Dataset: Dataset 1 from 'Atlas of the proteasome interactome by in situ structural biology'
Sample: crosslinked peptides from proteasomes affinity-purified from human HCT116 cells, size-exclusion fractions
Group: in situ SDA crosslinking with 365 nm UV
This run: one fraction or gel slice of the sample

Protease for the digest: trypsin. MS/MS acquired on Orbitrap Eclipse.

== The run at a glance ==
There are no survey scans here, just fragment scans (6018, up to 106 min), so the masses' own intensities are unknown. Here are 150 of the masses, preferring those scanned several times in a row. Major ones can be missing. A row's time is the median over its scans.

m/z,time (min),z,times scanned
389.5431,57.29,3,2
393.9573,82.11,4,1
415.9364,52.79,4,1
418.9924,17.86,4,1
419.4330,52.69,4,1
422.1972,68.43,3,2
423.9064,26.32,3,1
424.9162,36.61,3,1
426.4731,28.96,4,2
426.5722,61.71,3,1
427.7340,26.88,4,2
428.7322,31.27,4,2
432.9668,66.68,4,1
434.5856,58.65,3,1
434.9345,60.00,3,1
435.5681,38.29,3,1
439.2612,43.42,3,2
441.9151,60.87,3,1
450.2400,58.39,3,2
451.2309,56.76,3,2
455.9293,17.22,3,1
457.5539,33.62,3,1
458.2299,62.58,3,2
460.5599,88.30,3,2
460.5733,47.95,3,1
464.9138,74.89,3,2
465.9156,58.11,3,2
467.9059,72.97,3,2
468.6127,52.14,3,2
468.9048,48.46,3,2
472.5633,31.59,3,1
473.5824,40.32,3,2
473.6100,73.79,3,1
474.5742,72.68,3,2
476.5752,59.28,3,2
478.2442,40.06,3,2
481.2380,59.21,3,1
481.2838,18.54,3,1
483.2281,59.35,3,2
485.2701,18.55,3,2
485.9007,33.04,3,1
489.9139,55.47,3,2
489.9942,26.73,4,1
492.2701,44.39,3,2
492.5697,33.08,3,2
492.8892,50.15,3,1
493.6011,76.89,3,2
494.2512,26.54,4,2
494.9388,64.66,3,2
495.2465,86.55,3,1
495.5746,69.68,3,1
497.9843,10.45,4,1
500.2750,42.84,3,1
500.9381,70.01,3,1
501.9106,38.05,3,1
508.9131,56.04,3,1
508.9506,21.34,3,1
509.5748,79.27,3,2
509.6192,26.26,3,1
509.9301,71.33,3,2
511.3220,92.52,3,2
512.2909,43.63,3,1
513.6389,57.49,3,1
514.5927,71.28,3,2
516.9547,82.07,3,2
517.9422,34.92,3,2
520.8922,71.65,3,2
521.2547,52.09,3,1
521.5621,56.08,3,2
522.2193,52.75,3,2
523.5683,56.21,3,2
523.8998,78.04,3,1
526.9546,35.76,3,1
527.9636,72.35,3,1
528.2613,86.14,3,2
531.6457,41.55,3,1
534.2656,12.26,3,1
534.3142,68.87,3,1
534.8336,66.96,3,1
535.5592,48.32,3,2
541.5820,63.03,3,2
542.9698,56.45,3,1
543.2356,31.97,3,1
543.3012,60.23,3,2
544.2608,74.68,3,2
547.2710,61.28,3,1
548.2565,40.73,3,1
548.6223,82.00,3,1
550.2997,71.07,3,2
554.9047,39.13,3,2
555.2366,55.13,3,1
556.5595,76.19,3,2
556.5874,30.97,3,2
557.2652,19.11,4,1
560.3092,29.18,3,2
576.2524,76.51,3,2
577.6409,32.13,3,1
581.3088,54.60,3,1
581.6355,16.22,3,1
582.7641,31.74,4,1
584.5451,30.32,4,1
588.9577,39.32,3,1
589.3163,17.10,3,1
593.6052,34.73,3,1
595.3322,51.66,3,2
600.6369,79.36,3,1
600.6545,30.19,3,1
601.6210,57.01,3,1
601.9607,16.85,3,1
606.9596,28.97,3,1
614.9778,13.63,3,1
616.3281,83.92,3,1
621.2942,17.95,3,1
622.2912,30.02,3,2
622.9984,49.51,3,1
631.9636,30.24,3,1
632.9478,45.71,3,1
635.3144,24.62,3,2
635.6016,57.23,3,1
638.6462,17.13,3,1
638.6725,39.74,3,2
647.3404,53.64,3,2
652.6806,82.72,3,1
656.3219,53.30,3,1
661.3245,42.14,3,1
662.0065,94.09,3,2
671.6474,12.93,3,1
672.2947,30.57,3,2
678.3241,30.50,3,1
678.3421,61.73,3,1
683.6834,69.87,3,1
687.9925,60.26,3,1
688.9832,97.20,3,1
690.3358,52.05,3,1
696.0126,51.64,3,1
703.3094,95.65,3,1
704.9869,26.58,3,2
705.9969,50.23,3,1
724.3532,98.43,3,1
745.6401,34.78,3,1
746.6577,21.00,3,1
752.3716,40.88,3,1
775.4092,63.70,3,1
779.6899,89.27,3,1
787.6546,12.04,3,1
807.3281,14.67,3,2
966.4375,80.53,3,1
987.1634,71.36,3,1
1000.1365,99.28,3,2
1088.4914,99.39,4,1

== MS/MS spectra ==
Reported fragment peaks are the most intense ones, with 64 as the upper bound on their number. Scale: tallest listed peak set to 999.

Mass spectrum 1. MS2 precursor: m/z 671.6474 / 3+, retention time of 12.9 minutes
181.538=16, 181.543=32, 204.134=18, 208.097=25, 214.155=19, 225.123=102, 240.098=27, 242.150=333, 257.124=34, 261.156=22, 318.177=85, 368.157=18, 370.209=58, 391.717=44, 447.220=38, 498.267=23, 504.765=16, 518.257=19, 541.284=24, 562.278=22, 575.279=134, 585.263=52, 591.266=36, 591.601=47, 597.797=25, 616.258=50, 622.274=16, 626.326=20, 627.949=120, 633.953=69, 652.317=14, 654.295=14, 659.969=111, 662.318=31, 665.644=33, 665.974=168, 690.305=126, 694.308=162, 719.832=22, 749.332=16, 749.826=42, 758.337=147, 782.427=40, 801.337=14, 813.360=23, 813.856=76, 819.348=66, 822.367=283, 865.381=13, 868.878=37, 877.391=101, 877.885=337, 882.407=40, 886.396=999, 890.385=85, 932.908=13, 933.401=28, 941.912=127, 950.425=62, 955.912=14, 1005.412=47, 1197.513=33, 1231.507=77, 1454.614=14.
Annotated peaks: y17++ (886.396), y17-NH3++ (877.885), b2 (242.150), y16++ (822.367), p-NH3+++ (665.974), y14++ (694.308), y15++ (758.337), y7 (575.279), y18-NH3++ (941.912), y8 (690.305), b2-NH3 (225.123), y17-H2O++ (877.391), y10 (890.385), y4 (318.177), y13 (1231.507), y16-NH3++ (813.856), y18+++ (633.953), y9 (819.348), y18++ (950.425), b3 (370.209), y13++ (616.258), y17+++ 13C (591.601), y11 (1005.412), b6++ (391.717), y15-NH3++ (749.826), b6 (782.427), y5 (447.220), y17+++ (591.266), int(QQ) (257.124), p-H2O+++ (665.644), b11++ (662.318), b10++ (597.797), int(QQQR) (541.284), y16-H2O++ (813.360), b4 (498.267), b9++ (562.278), y3 (261.156), b12++ (719.832), b5 (626.326), y6 (518.257), a2 (214.155), y2 (204.134), b8++ (504.765), y15-H2O++ (749.332), y9-H2O (801.337)
Best hit: LQQQQRPEDAEDGAEGGGK, 0.99
Protein: RNA cytosine C(5)-methyltransferase NSUN2 (NSUN2, Q08J23)

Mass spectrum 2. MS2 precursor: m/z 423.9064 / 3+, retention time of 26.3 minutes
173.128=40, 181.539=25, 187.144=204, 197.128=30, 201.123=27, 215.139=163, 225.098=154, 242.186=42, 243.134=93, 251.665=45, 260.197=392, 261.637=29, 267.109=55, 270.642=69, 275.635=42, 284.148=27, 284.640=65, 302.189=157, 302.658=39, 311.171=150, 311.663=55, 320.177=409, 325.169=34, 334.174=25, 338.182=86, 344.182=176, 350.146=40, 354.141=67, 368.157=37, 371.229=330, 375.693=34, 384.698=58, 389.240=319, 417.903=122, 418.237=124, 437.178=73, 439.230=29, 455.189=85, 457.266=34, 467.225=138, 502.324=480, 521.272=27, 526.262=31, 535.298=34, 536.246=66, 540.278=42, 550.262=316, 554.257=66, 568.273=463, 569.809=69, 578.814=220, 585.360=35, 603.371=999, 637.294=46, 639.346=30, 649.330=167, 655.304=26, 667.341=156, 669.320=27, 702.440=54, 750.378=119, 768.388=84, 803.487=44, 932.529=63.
Annotated peaks: y5 (603.371), y4 (502.324), b5 (568.273), y2 (260.197), y3-H2O (371.229), y3 (389.240), b5-H2O (550.262), y10++ (578.814), int(TI-CO) (187.144), int(TIE) (344.182), b6-H2O (649.330), int(TI) (215.139), y5++ (302.189), b6 (667.341), int(SH) (225.098), b4 (467.225), p-H2O+++ 13C (418.237), p-H2O+++ (417.903), b7-H2O (750.378), int(IE) (243.134), b3 (338.182), int(SHET) (455.189), b7 (768.388), y10-H2O++ (569.809), int(SHE) (354.141), b5++ (284.640), y8 (932.529), b7++ (384.698), int(HE) (267.109), y6 (702.440), y4++ (251.665), y7 (803.487), a5 (540.278), b5-H2O++ (275.635), y2-H2O (242.186), int(HET-H2O) (350.146), a2 (173.128), int(HET) (368.157), y5-H2O (585.360), b7-H2O++ (375.693), b6-H2O++ (325.169), int(TIEL) (457.266), y9++ (535.298), int(TI-H2O) (197.128), a6 (639.346), a4 (439.230), b2 (201.123), b6++ (334.174)
Best hit: LSHETVTIELK, 0.99
Protein: Small nuclear ribonucleoprotein Sm D1 (SNRPD1, P62314)

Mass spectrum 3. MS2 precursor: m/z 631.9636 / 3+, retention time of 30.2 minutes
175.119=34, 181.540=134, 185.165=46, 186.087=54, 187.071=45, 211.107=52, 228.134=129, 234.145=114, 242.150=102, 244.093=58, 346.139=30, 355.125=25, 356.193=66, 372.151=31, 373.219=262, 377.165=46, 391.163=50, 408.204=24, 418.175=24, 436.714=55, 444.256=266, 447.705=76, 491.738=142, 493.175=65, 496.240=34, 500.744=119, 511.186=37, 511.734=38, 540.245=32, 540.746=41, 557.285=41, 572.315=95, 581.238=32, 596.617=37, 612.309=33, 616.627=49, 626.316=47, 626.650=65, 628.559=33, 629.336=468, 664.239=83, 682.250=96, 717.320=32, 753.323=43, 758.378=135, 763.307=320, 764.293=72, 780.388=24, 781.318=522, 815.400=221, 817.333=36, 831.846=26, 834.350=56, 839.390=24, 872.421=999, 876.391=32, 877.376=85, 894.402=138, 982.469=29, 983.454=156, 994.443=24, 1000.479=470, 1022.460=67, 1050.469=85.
Annotated peaks: y9 (872.421), b7 (781.318), y10 (1000.479), y6 (629.336), b7-H2O (763.307), y4 (444.256), y3 (373.219), y8 (815.400), y10-NH3 (983.454), y10-H2O++ (491.738), b8 (894.402), y7 (758.378), y10++ (500.744), int(LQ) (242.150), b6 (682.250), y5 (572.315), b8-NH3 (877.376), b6-H2O (664.239), b7-NH3 (764.293), b9 (1022.460), y3-NH3 (356.193), b4-H2O (493.175), int(GGE) (244.093), y9++ (436.714), int(QG) (186.087), int(GE) (187.071), a7 (753.323), y11++ (557.285), b4 (511.186), y1 (175.119), y6-NH3 (612.309), b7-CH4SO (717.320), b8-H2O (876.391), int(QGGE) (372.151), b3-H2O (346.139), y10-H2O (982.469), y8++ (408.204), int(M(ox)GNV) (418.175)
Best hit: EAYM(ox)GNVLQGGEGQAPTR, 0.99
Protein: Acetyl-CoA acetyltransferase, mitochondrial (ACAT1, P24752)

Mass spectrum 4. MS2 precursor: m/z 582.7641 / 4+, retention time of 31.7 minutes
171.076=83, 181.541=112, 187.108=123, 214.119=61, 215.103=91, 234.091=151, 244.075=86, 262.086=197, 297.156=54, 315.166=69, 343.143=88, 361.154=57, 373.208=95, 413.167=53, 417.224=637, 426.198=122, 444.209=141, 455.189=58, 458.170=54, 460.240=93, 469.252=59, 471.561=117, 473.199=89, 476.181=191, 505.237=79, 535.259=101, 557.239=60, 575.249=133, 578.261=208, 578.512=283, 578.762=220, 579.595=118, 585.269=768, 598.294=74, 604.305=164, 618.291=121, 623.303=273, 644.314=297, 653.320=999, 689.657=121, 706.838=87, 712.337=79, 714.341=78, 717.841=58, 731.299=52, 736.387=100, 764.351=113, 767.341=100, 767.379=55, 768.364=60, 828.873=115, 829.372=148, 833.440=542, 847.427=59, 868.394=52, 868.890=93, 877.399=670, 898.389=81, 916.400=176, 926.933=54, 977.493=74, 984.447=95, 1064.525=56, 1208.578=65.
Annotated peaks: y15+++ (585.269), y15++ (877.399), p-NH3++++ (578.512), p-NH3++++ 13C (578.762), p-H2O++++ (578.261), b2 (262.086), b4 (476.181), a2 (234.091), y14++ 13C (829.372), b5 (575.249), int(VD-CO) (187.108), y16+++ (618.291), y18+++ (689.657), y12+++ (471.561), y14++ (828.873), y13++ (764.351), y17++ (984.447), y15-NH3++ (868.890), int(VD) (215.103), b3-H2O (343.143), y12++ (706.838), b2-H2O (244.075), y6 (712.337), y5 (598.294), b5-H2O (557.239), y4 (469.252), b3 (361.154), y16++ (926.933), b4-H2O (458.170), y15-H2O++ (868.394)
Best hit: C(cam)TVDVPEDLREAC(cam)ANENAHK, 0.99
Protein: RNA-binding protein FXR1 (FXR1, P51114)

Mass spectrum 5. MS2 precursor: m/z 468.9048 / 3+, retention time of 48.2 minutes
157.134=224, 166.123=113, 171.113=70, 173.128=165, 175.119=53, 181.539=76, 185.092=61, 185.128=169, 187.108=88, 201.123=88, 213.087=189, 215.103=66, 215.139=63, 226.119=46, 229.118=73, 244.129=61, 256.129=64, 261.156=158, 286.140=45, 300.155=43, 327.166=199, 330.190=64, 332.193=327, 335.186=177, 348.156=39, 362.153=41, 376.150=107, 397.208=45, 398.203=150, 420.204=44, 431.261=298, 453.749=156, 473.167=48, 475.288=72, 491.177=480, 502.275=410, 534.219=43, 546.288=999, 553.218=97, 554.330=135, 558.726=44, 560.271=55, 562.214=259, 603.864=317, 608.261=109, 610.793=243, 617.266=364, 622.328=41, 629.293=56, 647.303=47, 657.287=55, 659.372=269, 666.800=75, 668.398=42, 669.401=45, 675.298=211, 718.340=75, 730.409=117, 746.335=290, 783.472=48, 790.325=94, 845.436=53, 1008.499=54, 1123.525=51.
Annotated peaks: y5 (546.288), int(PDYD) (491.177), y3 (332.193), y4 (431.261), b7 (746.335), y6 (659.372), int(PDYDA) (562.214), y11++ (610.793), a2 (157.134), b6 (675.298), int(PD) (213.087), b2 (185.128), y2 (261.156), y7 (730.409), int(PDY) (376.150), int(DV-CO) (187.108), int(LD-CO) (201.123), a7 (718.340), int(LD) (229.118), int(VA) (171.113), int(DV) (215.103), y6++ (330.190), y2-NH3 (244.129), int(PD-CO) (185.092), b5 (560.271), b6-H2O (657.287), y9 (1008.499), y8 (845.436), y10 (1123.525), a6 (647.303), int(DVA) (286.140), b4 (397.208), int(DAL) (300.155)
Best hit: LAPDYDALDVANK, 0.99
Protein: Large ribosomal subunit protein uL23 (RPL23A, P62750)

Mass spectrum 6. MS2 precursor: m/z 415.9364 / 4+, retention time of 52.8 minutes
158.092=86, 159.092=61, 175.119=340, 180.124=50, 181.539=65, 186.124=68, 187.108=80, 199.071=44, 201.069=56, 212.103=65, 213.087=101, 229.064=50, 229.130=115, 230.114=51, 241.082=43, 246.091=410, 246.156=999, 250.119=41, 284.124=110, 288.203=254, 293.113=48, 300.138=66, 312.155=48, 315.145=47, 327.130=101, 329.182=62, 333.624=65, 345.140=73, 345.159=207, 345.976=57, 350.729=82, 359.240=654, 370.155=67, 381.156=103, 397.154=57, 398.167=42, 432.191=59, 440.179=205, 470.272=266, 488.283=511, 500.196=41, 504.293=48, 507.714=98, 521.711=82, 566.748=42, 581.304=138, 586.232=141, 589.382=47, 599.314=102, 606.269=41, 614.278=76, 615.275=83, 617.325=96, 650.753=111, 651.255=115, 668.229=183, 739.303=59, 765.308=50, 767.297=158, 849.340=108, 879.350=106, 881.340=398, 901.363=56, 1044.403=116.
Annotated peaks: y2 (246.156), y3 (359.240), y4 (488.283), b2 (246.091), b8 (881.340), y1 (175.119), y4-H2O (470.272), b3 (345.159), b6 (668.229), b7 (767.297), b9 (1044.403), y2-NH3 (229.130), y5-H2O (599.314), y5 (617.325), y1-NH3 (158.092), y10++ (615.275), int(VS) (187.108), a7 (739.303), b4 (432.191), y3++ (180.124), b2-NH3 (229.064), int(YE) (293.113), y9++ (566.748), y10-H2O++ (606.269)
Best hit: MNVSPDVNYEELAR and an aluminium ion in place of three protons (+23.958 Da), position not fixed by the fragments, 0.90
Protein: 26S proteasome regulatory subunit 6A (PSMC3, P17980)

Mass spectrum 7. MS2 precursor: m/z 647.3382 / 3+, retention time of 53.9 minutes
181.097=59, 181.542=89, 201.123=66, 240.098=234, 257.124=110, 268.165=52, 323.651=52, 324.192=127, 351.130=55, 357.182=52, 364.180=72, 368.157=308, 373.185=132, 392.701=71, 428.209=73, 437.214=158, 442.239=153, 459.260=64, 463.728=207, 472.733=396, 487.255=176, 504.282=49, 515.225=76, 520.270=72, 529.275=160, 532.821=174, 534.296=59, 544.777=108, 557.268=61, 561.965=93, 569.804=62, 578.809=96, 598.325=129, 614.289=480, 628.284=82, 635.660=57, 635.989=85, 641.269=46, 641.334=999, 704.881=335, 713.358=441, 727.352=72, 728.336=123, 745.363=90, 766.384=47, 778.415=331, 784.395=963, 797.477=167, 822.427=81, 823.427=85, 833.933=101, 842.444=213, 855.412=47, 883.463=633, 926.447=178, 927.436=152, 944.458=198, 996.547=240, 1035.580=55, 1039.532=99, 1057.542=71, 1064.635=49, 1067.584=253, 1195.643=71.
Annotated peaks: p-H2O+++ (641.334), y8 (784.395), y9 (883.463), y6 (614.289), y7 (713.358), y14++ (704.881), y15++ (778.415), b3-NH3 (368.157), y11 (1067.584), y10 (996.547), b2-NH3 (240.098), y16++ (842.444), b8 (944.458), b8-H2O (926.447), y4 (442.239), b8-NH3 (927.436), y12++ (598.325), b6-NH3 (728.336), b2 (257.124), y16-NH3++ (833.933), b9-H2O (1039.532), y16+++ (561.965), b6 (745.363), b5-H2O (628.284), b4-NH3 (515.225), b6-H2O (727.352), b9 (1057.542), y8++ (392.701), y12 (1195.643), y5 (557.268), y11++ (534.296), y7++ (357.182), b7-H2O (855.412), y8-H2O (766.384)
Best hit: QQQFNVQALVAVGDHASK, 0.99
Protein: Aspartate--tRNA ligase, cytoplasmic (DARS1, P14868)

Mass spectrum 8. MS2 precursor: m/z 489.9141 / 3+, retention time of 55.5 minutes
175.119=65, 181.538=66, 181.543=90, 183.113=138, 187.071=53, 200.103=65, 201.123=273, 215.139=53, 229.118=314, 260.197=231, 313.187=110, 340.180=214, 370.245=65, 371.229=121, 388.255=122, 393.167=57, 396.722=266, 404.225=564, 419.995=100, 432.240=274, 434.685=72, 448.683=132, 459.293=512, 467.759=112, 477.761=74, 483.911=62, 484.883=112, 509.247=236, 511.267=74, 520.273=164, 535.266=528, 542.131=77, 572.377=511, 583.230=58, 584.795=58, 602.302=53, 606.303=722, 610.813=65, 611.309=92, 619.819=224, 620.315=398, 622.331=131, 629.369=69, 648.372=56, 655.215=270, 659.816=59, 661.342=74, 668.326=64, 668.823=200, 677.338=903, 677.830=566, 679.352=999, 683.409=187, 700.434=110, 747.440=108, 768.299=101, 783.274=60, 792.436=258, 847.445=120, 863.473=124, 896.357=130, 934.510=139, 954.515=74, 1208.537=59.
Annotated peaks: y12++ (677.830), y4 (459.293), y5 (572.377), y11++ (620.315), b2 (229.118), a2 (201.123), b6 (655.215), y2 (260.197), y12-H2O++ (668.823), y6-NH3 (683.409), y9++ (520.273), b8 (896.357), y3 (388.255), y3-NH3 (371.229), int(QLA) (313.187), y6 (700.434), b7 (768.299), y11-H2O++ (611.309), y9-H2O++ (511.267), y3-H2O (370.245), p-H2O+++ (483.911), b11 (1208.537), y10++ (584.795)
Best hit: LDAESDLQLAQIK with an aluminium ion in place of three protons (+23.958 Da); the site is not settled, 0.90
Protein: Proteasome activator complex subunit 4 (PSME4, Q14997)

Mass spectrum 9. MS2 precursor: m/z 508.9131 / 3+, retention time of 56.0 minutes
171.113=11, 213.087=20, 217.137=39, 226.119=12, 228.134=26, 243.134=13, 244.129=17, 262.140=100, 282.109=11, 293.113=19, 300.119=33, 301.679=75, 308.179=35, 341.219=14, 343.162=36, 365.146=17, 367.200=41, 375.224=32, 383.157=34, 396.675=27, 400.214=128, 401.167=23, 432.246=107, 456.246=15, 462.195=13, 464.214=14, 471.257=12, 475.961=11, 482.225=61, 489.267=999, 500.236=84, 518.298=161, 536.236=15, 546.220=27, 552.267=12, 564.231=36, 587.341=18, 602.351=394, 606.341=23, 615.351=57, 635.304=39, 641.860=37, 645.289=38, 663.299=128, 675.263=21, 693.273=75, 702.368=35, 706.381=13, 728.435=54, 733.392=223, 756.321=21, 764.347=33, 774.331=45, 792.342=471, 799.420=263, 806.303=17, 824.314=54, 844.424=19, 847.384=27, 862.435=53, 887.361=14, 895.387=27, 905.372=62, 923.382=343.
Annotated peaks: y5 (489.267), b7 (792.342), y6 (602.351), b8 (923.382), y7 (733.392), b6 (663.299), y4 (432.246), y2 (262.140), b5 (500.236), y6++ (301.679), int(PDSTYE) (693.273), b8-H2O (905.372), b5-H2O (482.225), y8 (862.435), b7-H2O (774.331), y7++ (367.200), a6 (635.304), b6-H2O (645.289), int(PDSTY) (564.231), int(GGLD) (343.162), int(PDS) (300.119), a7 (764.347), y3 (375.224), a8 (895.387), int(IGG) (228.134), int(PDST) (401.167), int(PD) (213.087), int(YE) (293.113), y8-H2O (844.424), y2-H2O (244.129), int(IGGL) (341.219), y5-H2O (471.257), int(PDS-H2O) (282.109), int(IG) (171.113)
Best hit: VPDSTYEMIGGLDK, 0.98
Protein: 26S proteasome regulatory subunit 8 (PSMC5, P62195)

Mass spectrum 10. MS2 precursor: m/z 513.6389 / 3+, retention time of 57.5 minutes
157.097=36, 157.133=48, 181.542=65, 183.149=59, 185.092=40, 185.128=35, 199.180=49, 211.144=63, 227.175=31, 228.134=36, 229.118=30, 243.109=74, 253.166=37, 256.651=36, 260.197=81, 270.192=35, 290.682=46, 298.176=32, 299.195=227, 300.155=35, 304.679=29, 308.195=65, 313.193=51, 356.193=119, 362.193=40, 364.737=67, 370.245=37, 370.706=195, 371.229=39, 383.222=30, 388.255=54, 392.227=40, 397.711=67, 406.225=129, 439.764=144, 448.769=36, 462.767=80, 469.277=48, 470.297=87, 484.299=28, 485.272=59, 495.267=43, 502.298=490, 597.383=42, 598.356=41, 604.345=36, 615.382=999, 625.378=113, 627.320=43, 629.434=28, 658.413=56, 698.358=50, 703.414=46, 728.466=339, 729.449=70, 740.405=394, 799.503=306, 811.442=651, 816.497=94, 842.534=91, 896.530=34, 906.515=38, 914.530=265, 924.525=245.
Annotated peaks: y5 (615.382), b7 (811.442), y4 (502.298), b6 (740.405), y6 (728.466), y7 (799.503), y8 (914.530), b8 (924.525), b6++ (370.706), b7++ (406.225), int(QNL) (356.193), b5 (625.378), y2 (260.197), b8++ (462.767), int(QN) (243.109), y6++ (364.737), b7-NH3++ (397.711), y5++ (308.195), y4-NH3 (485.272), y3 (388.255), b5++ (313.193), int(LL-CO) (199.180), int(LLNQ) (469.277), int(AL-CO) (157.133), b4-NH3 (495.267), a5 (597.383), y5-NH3 (598.356), b6-NH3++ (362.193), y3-NH3 (371.229), b8-H2O (906.515), y3-H2O (370.245), b2-NH3 (253.166), b4++ (256.651), int(NL) (228.134), int(LDA) (300.155), b2 (270.192), int(AL) (185.128), a8 (896.530), int(LL) (227.175), int(LD) (229.118), b5-NH3++ (304.679)
Best hit: LRQNLDALLNQLK, 0.99
Protein: Cytoplasmic dynein 1 heavy chain 1 (DYNC1H1, Q14204)

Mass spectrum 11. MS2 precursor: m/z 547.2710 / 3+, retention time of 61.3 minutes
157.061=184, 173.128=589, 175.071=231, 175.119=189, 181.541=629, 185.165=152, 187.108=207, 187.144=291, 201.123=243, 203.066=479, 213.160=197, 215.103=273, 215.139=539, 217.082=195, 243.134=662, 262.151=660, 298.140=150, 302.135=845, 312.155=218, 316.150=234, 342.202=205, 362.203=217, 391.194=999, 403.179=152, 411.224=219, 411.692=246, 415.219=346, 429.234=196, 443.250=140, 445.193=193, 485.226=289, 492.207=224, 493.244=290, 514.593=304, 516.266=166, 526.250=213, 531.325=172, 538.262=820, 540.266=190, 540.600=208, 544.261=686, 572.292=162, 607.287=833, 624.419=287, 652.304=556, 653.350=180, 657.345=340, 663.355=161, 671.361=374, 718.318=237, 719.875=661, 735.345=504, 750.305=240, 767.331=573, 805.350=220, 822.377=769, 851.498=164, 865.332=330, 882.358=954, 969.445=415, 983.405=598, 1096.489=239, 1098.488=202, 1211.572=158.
Annotated peaks: y5 (607.287), y7 (822.377), y6 (735.345), y8 (969.445), b6 (671.361), y4 (493.244), y8++ (485.226), b2 (215.103), y7++ (411.692), y6-NH3 (718.318), b3 (316.150), int(EFSQ) (492.207), y7-NH3 (805.350), b4-H2O (411.224), y3 (362.203), a2 (187.108), y9 (1098.488), b4 (429.234), b6-H2O (653.350), y10 (1211.572), y7-NH3++ (403.179), b3-H2O (298.140), int(DTIL) (443.250)
Best hit: VDTILEFSQNMNTK, 0.99
Protein: Exportin-1 (XPO1, O14980)

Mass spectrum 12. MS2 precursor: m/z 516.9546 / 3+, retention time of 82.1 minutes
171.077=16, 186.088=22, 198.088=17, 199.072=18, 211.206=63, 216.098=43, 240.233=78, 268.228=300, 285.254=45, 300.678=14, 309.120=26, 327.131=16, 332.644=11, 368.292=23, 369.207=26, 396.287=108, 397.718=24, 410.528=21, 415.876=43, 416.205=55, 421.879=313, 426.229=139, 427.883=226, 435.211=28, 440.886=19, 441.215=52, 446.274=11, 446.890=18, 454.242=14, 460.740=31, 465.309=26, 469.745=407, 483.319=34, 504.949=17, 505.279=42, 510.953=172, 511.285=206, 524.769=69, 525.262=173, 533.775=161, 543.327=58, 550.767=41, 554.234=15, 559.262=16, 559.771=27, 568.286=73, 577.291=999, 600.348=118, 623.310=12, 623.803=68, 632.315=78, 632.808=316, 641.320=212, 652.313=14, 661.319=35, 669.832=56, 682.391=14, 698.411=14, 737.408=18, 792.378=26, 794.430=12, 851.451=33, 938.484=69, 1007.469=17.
Annotated peaks: y13++ (577.291), y11++ (469.745), y14-NH3++ (632.808), b1 (268.228), y14+++ (427.883), y14++ (641.320), p-NH3+++ (511.285), y12-NH3++ (525.262), p-H2O+++ (510.953), y12++ (533.775), y10++ (426.229), y7 (600.348), b2 (396.287), a1 (240.233), y14-H2O++ (632.315), y13-H2O++ (568.286), y12-H2O++ (524.769), y11 (938.484), y6 (543.327), int(QS) (216.098), b3 (483.319), y10 (851.451), y11-H2O++ (460.740), y8++ (369.207), b3-H2O (465.309), y9++ (397.718), a2 (368.292), y8 (737.408), int(QS-H2O) (198.088), y7++ (300.678), b5 (698.411), y9 (794.430), y5 (446.274)
Best hit: (myr)-GQSQSGGHGPGGGKK, 0.90
Protein: 26S proteasome regulatory subunit 4 (PSMC1, P62191)

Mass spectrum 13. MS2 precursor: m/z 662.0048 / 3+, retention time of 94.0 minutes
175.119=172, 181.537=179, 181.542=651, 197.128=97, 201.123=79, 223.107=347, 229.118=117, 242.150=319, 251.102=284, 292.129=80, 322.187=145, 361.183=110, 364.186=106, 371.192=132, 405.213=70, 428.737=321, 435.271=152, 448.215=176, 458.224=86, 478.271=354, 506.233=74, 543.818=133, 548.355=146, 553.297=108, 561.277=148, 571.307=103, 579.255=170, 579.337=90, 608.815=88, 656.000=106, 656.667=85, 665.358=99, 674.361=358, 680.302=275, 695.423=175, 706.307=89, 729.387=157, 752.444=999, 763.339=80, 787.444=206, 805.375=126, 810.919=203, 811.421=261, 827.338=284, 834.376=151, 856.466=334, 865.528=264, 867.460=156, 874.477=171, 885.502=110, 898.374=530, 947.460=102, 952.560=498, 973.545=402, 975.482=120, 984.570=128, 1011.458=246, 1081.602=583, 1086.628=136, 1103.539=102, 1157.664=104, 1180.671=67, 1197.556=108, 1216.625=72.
Annotated peaks: y8 (898.374), b9 (973.545), b6 (674.361), b9-H2O++ (478.271), b8-H2O (856.466), b8-H2O++ (428.737), y7 (827.338), y6 (680.302), y9 (1011.458), b7 (787.444), y4 (448.215), y1 (175.119), b8 (874.477), y5 (579.255), y8-CH4SO (834.376), b5 (561.277), b10 (1086.628), b10++ (543.818), int(AADI) (371.192), y3 (361.183), y11 (1197.556), p-H2O+++ (656.000), b11 (1157.664), y9-CH4SO (947.460), b11++ (579.337), y7-CH4SO (763.339), y9++ (506.233)
Best hit: RFAADIISVLAM(ox)TMSGER, 0.99
Protein: 26S proteasome non-ATPase regulatory subunit 2 (PSMD2, Q13200)

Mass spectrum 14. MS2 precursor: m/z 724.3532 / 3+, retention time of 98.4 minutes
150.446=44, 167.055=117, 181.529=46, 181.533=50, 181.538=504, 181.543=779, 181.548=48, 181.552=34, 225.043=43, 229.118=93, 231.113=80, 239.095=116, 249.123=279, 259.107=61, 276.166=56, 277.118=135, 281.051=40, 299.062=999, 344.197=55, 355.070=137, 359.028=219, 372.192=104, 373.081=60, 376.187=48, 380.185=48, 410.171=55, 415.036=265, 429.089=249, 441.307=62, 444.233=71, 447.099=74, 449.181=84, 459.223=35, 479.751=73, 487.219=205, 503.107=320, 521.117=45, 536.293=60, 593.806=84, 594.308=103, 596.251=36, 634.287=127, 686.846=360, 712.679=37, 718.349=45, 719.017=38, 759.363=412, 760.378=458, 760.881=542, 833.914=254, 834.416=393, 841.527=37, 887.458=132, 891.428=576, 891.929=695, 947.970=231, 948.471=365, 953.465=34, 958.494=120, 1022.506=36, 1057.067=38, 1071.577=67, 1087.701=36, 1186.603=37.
Annotated peaks: y14++ 13C (891.929), y14++ (891.428), y12++ 13C (760.881), y12++ (760.378), y6 (759.363), y13++ 13C (834.416), y15++ 13C (948.471), y11++ (686.846), a2 (249.123), y13++ (833.914), y15++ (947.970), b4-H2O (487.219), b2 (277.118), y7 (887.458), b5-H2O (634.287), y8 (958.494), b3-H2O (372.192), y10++ 13C (594.308), y10++ (593.806), int(FWD) (449.181), y8++ (479.751), y7++ (444.233), y9 (1071.577), b2-H2O (259.107), y9++ (536.293), y2 (276.166), int(DFF) (410.171), y6++ (380.185), int(FLD) (376.187), p-H2O+++ (718.349), y10 (1186.603), int(DFFW) (596.251)
Best hit: EFLDFFWDIAKPEQETR, 0.99
Protein: Myb-binding protein 1A (MYBBP1A, Q9BQG0)

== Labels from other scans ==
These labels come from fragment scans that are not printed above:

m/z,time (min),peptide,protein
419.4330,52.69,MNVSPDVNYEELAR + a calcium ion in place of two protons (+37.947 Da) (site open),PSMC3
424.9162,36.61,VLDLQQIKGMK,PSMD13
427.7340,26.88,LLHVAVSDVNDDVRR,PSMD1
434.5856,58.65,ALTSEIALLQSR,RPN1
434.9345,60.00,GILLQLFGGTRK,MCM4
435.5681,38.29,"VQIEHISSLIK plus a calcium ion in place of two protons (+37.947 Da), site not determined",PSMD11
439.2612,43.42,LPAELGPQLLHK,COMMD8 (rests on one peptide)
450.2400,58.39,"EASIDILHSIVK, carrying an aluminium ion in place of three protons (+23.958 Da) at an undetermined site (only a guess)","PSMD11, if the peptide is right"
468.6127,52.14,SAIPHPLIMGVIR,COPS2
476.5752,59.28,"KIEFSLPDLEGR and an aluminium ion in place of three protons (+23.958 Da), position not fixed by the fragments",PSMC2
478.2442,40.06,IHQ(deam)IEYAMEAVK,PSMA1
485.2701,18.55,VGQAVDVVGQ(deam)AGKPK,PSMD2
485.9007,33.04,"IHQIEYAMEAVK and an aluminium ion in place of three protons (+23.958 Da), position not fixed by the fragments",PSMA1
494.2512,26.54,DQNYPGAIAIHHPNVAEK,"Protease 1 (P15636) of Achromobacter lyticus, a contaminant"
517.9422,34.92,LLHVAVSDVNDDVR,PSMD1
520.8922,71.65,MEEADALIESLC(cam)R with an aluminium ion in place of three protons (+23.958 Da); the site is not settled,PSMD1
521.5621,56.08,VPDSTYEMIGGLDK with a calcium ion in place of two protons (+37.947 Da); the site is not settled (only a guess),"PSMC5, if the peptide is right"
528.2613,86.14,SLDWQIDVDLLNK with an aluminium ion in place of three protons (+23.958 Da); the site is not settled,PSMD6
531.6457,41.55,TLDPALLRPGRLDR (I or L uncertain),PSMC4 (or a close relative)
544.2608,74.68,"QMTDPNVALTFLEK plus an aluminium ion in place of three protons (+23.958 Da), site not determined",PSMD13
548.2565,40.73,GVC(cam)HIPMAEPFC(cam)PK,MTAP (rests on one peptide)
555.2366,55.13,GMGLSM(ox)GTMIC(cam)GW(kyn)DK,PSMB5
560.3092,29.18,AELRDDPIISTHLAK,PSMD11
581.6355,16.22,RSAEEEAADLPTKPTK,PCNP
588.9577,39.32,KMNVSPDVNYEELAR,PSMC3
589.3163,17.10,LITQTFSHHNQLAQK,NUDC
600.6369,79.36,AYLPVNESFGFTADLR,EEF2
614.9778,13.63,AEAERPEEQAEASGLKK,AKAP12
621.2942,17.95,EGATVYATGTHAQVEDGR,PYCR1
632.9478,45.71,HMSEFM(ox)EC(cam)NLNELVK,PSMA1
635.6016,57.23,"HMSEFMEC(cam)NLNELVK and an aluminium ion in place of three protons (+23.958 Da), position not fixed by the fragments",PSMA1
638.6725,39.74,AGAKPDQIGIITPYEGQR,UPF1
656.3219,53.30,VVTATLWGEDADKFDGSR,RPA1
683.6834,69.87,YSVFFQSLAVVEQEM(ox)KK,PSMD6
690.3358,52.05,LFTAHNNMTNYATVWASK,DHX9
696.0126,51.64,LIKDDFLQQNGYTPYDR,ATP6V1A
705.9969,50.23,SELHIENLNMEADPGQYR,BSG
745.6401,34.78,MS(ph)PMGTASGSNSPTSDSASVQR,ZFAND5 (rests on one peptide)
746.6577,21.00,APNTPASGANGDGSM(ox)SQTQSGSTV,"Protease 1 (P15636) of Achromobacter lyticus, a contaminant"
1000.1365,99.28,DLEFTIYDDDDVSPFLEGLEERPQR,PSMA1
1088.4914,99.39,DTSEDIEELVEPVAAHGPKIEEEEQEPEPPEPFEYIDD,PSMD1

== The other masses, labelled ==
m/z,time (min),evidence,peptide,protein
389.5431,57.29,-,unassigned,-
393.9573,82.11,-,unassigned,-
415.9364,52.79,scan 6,"MNVSPDVNYEELAR plus an aluminium ion in place of three protons (+23.958 Da), site not determined",PSMC3
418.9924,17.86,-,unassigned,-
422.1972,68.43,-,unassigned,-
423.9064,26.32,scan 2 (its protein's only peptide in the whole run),LSHETVTIELK,SNRPD1 (rests on one peptide)
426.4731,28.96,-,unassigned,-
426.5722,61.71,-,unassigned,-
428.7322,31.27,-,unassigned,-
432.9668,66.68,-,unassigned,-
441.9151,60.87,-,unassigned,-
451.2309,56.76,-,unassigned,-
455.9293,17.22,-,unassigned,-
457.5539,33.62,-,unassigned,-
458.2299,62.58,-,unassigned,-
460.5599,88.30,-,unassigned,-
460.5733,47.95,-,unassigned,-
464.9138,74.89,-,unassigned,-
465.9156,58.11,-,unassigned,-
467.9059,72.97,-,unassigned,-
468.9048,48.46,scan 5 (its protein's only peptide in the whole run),LAPDYDALDVANK,RPL23A (rests on one peptide)
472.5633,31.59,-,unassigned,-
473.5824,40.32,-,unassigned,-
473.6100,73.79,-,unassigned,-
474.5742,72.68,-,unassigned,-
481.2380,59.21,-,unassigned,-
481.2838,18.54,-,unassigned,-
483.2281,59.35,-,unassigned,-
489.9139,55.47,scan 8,LDAESDLQLAQIK with an aluminium ion in place of three protons (+23.958 Da); the site is not settled,PSME4
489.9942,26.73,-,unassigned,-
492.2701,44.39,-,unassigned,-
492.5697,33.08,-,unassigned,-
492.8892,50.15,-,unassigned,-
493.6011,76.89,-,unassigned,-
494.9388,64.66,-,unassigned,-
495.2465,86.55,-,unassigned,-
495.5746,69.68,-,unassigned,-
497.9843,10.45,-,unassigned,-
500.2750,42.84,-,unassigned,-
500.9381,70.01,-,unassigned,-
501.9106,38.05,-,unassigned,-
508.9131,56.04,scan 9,VPDSTYEMIGGLDK,PSMC5
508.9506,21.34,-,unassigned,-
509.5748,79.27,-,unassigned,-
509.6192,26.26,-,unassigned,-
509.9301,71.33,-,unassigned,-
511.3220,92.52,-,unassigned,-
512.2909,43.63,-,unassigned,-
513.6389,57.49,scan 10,LRQNLDALLNQLK,DYNC1H1
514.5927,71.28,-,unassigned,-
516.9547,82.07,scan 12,(myr)-GQSQSGGHGPGGGKK,PSMC1
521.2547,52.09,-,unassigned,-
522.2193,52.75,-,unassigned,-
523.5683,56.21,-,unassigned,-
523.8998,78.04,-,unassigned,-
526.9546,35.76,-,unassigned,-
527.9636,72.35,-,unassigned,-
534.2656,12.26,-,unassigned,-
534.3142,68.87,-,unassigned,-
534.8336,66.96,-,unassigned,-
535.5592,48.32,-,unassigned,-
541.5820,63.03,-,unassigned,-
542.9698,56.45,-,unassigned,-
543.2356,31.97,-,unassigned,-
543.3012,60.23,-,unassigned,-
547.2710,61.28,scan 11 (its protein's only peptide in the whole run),VDTILEFSQNMNTK,XPO1 (rests on one peptide)
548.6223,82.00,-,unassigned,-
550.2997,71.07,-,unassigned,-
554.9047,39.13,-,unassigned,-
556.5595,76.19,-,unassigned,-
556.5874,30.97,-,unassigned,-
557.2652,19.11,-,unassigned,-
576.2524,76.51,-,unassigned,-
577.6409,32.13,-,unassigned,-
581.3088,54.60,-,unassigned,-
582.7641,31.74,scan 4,C(cam)TVDVPEDLREAC(cam)ANENAHK,FXR1
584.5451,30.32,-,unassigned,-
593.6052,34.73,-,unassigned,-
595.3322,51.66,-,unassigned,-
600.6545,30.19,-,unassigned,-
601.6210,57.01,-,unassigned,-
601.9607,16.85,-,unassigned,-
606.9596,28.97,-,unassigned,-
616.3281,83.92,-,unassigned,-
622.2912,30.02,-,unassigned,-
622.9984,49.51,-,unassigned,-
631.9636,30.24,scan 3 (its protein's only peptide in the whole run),EAYM(ox)GNVLQGGEGQAPTR,ACAT1 (rests on one peptide)
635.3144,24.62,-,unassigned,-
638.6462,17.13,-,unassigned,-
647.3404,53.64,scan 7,QQQFNVQALVAVGDHASK,DARS1
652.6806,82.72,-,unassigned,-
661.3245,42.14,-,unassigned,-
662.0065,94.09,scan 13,RFAADIISVLAM(ox)TMSGER,PSMD2
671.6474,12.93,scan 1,LQQQQRPEDAEDGAEGGGK,NSUN2
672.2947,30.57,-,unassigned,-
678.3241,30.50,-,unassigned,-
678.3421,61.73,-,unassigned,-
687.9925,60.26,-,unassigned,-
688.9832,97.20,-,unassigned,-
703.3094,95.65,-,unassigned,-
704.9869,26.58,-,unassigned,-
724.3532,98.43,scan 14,EFLDFFWDIAKPEQETR,MYBBP1A
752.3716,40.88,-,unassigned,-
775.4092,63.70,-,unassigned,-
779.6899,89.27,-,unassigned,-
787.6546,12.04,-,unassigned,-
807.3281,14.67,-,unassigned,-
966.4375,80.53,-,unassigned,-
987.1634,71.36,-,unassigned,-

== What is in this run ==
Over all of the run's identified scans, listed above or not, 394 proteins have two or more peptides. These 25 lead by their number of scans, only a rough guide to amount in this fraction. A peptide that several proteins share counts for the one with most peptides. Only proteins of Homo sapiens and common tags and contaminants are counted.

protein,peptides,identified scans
"26S proteasome non-ATPase regulatory subunit 1 (PSMD1, Q99460)",43,65
"26S proteasome non-ATPase regulatory subunit 2 (PSMD2, Q13200)",40,65
"Protease 1 (P15636, Achromobacter lyticus), a common contaminant",21,43
"26S proteasome regulatory subunit 8 (PSMC5, P62195)",25,41
"26S proteasome regulatory subunit 6A (PSMC3, P17980)",20,36
"26S proteasome regulatory subunit 6B (PSMC4, P43686)",25,35
"26S proteasome regulatory subunit 4 (PSMC1, P62191)",23,35
"26S proteasome regulatory subunit 10B (PSMC6, P62333)",26,34
"26S proteasome non-ATPase regulatory subunit 3 (PSMD3, O43242)",19,34
"Proteasome subunit alpha type-1 (PSMA1, P25786)",18,30
"26S proteasome non-ATPase regulatory subunit 6 (PSMD6, Q15008)",17,29
"26S proteasome non-ATPase regulatory subunit 12 (PSMD12, O00232)",20,28
"26S proteasome regulatory subunit 7 (PSMC2, P35998)",18,28
"26S proteasome non-ATPase regulatory subunit 11 (PSMD11, O00231)",18,28
"26S proteasome non-ATPase regulatory subunit 7 (PSMD7, P51665)",18,28
"Heat shock protein HSP 90-beta (HSP90AB1, P08238)",19,27
"26S proteasome non-ATPase regulatory subunit 14 (PSMD14, O00487)",18,26
"Proteasome activator complex subunit 4 (PSME4, Q14997)",17,25
"26S proteasome non-ATPase regulatory subunit 13 (PSMD13, Q9UNM6)",15,25
"Proteasome subunit alpha type-5 (PSMA5, P28066)",11,25
"26S proteasome non-ATPase regulatory subunit 5 (PSMD5, Q16401)",12,24
"26S proteasome non-ATPase regulatory subunit 8 (PSMD8, P48556)",17,23
"Endoplasmic reticulum chaperone BiP (HSPA5, P11021)",11,20
"Proteasome subunit beta type-2 (PSMB2, P49721)",9,19
"Thioredoxin-like protein 1 (TXNL1, O43396)",9,19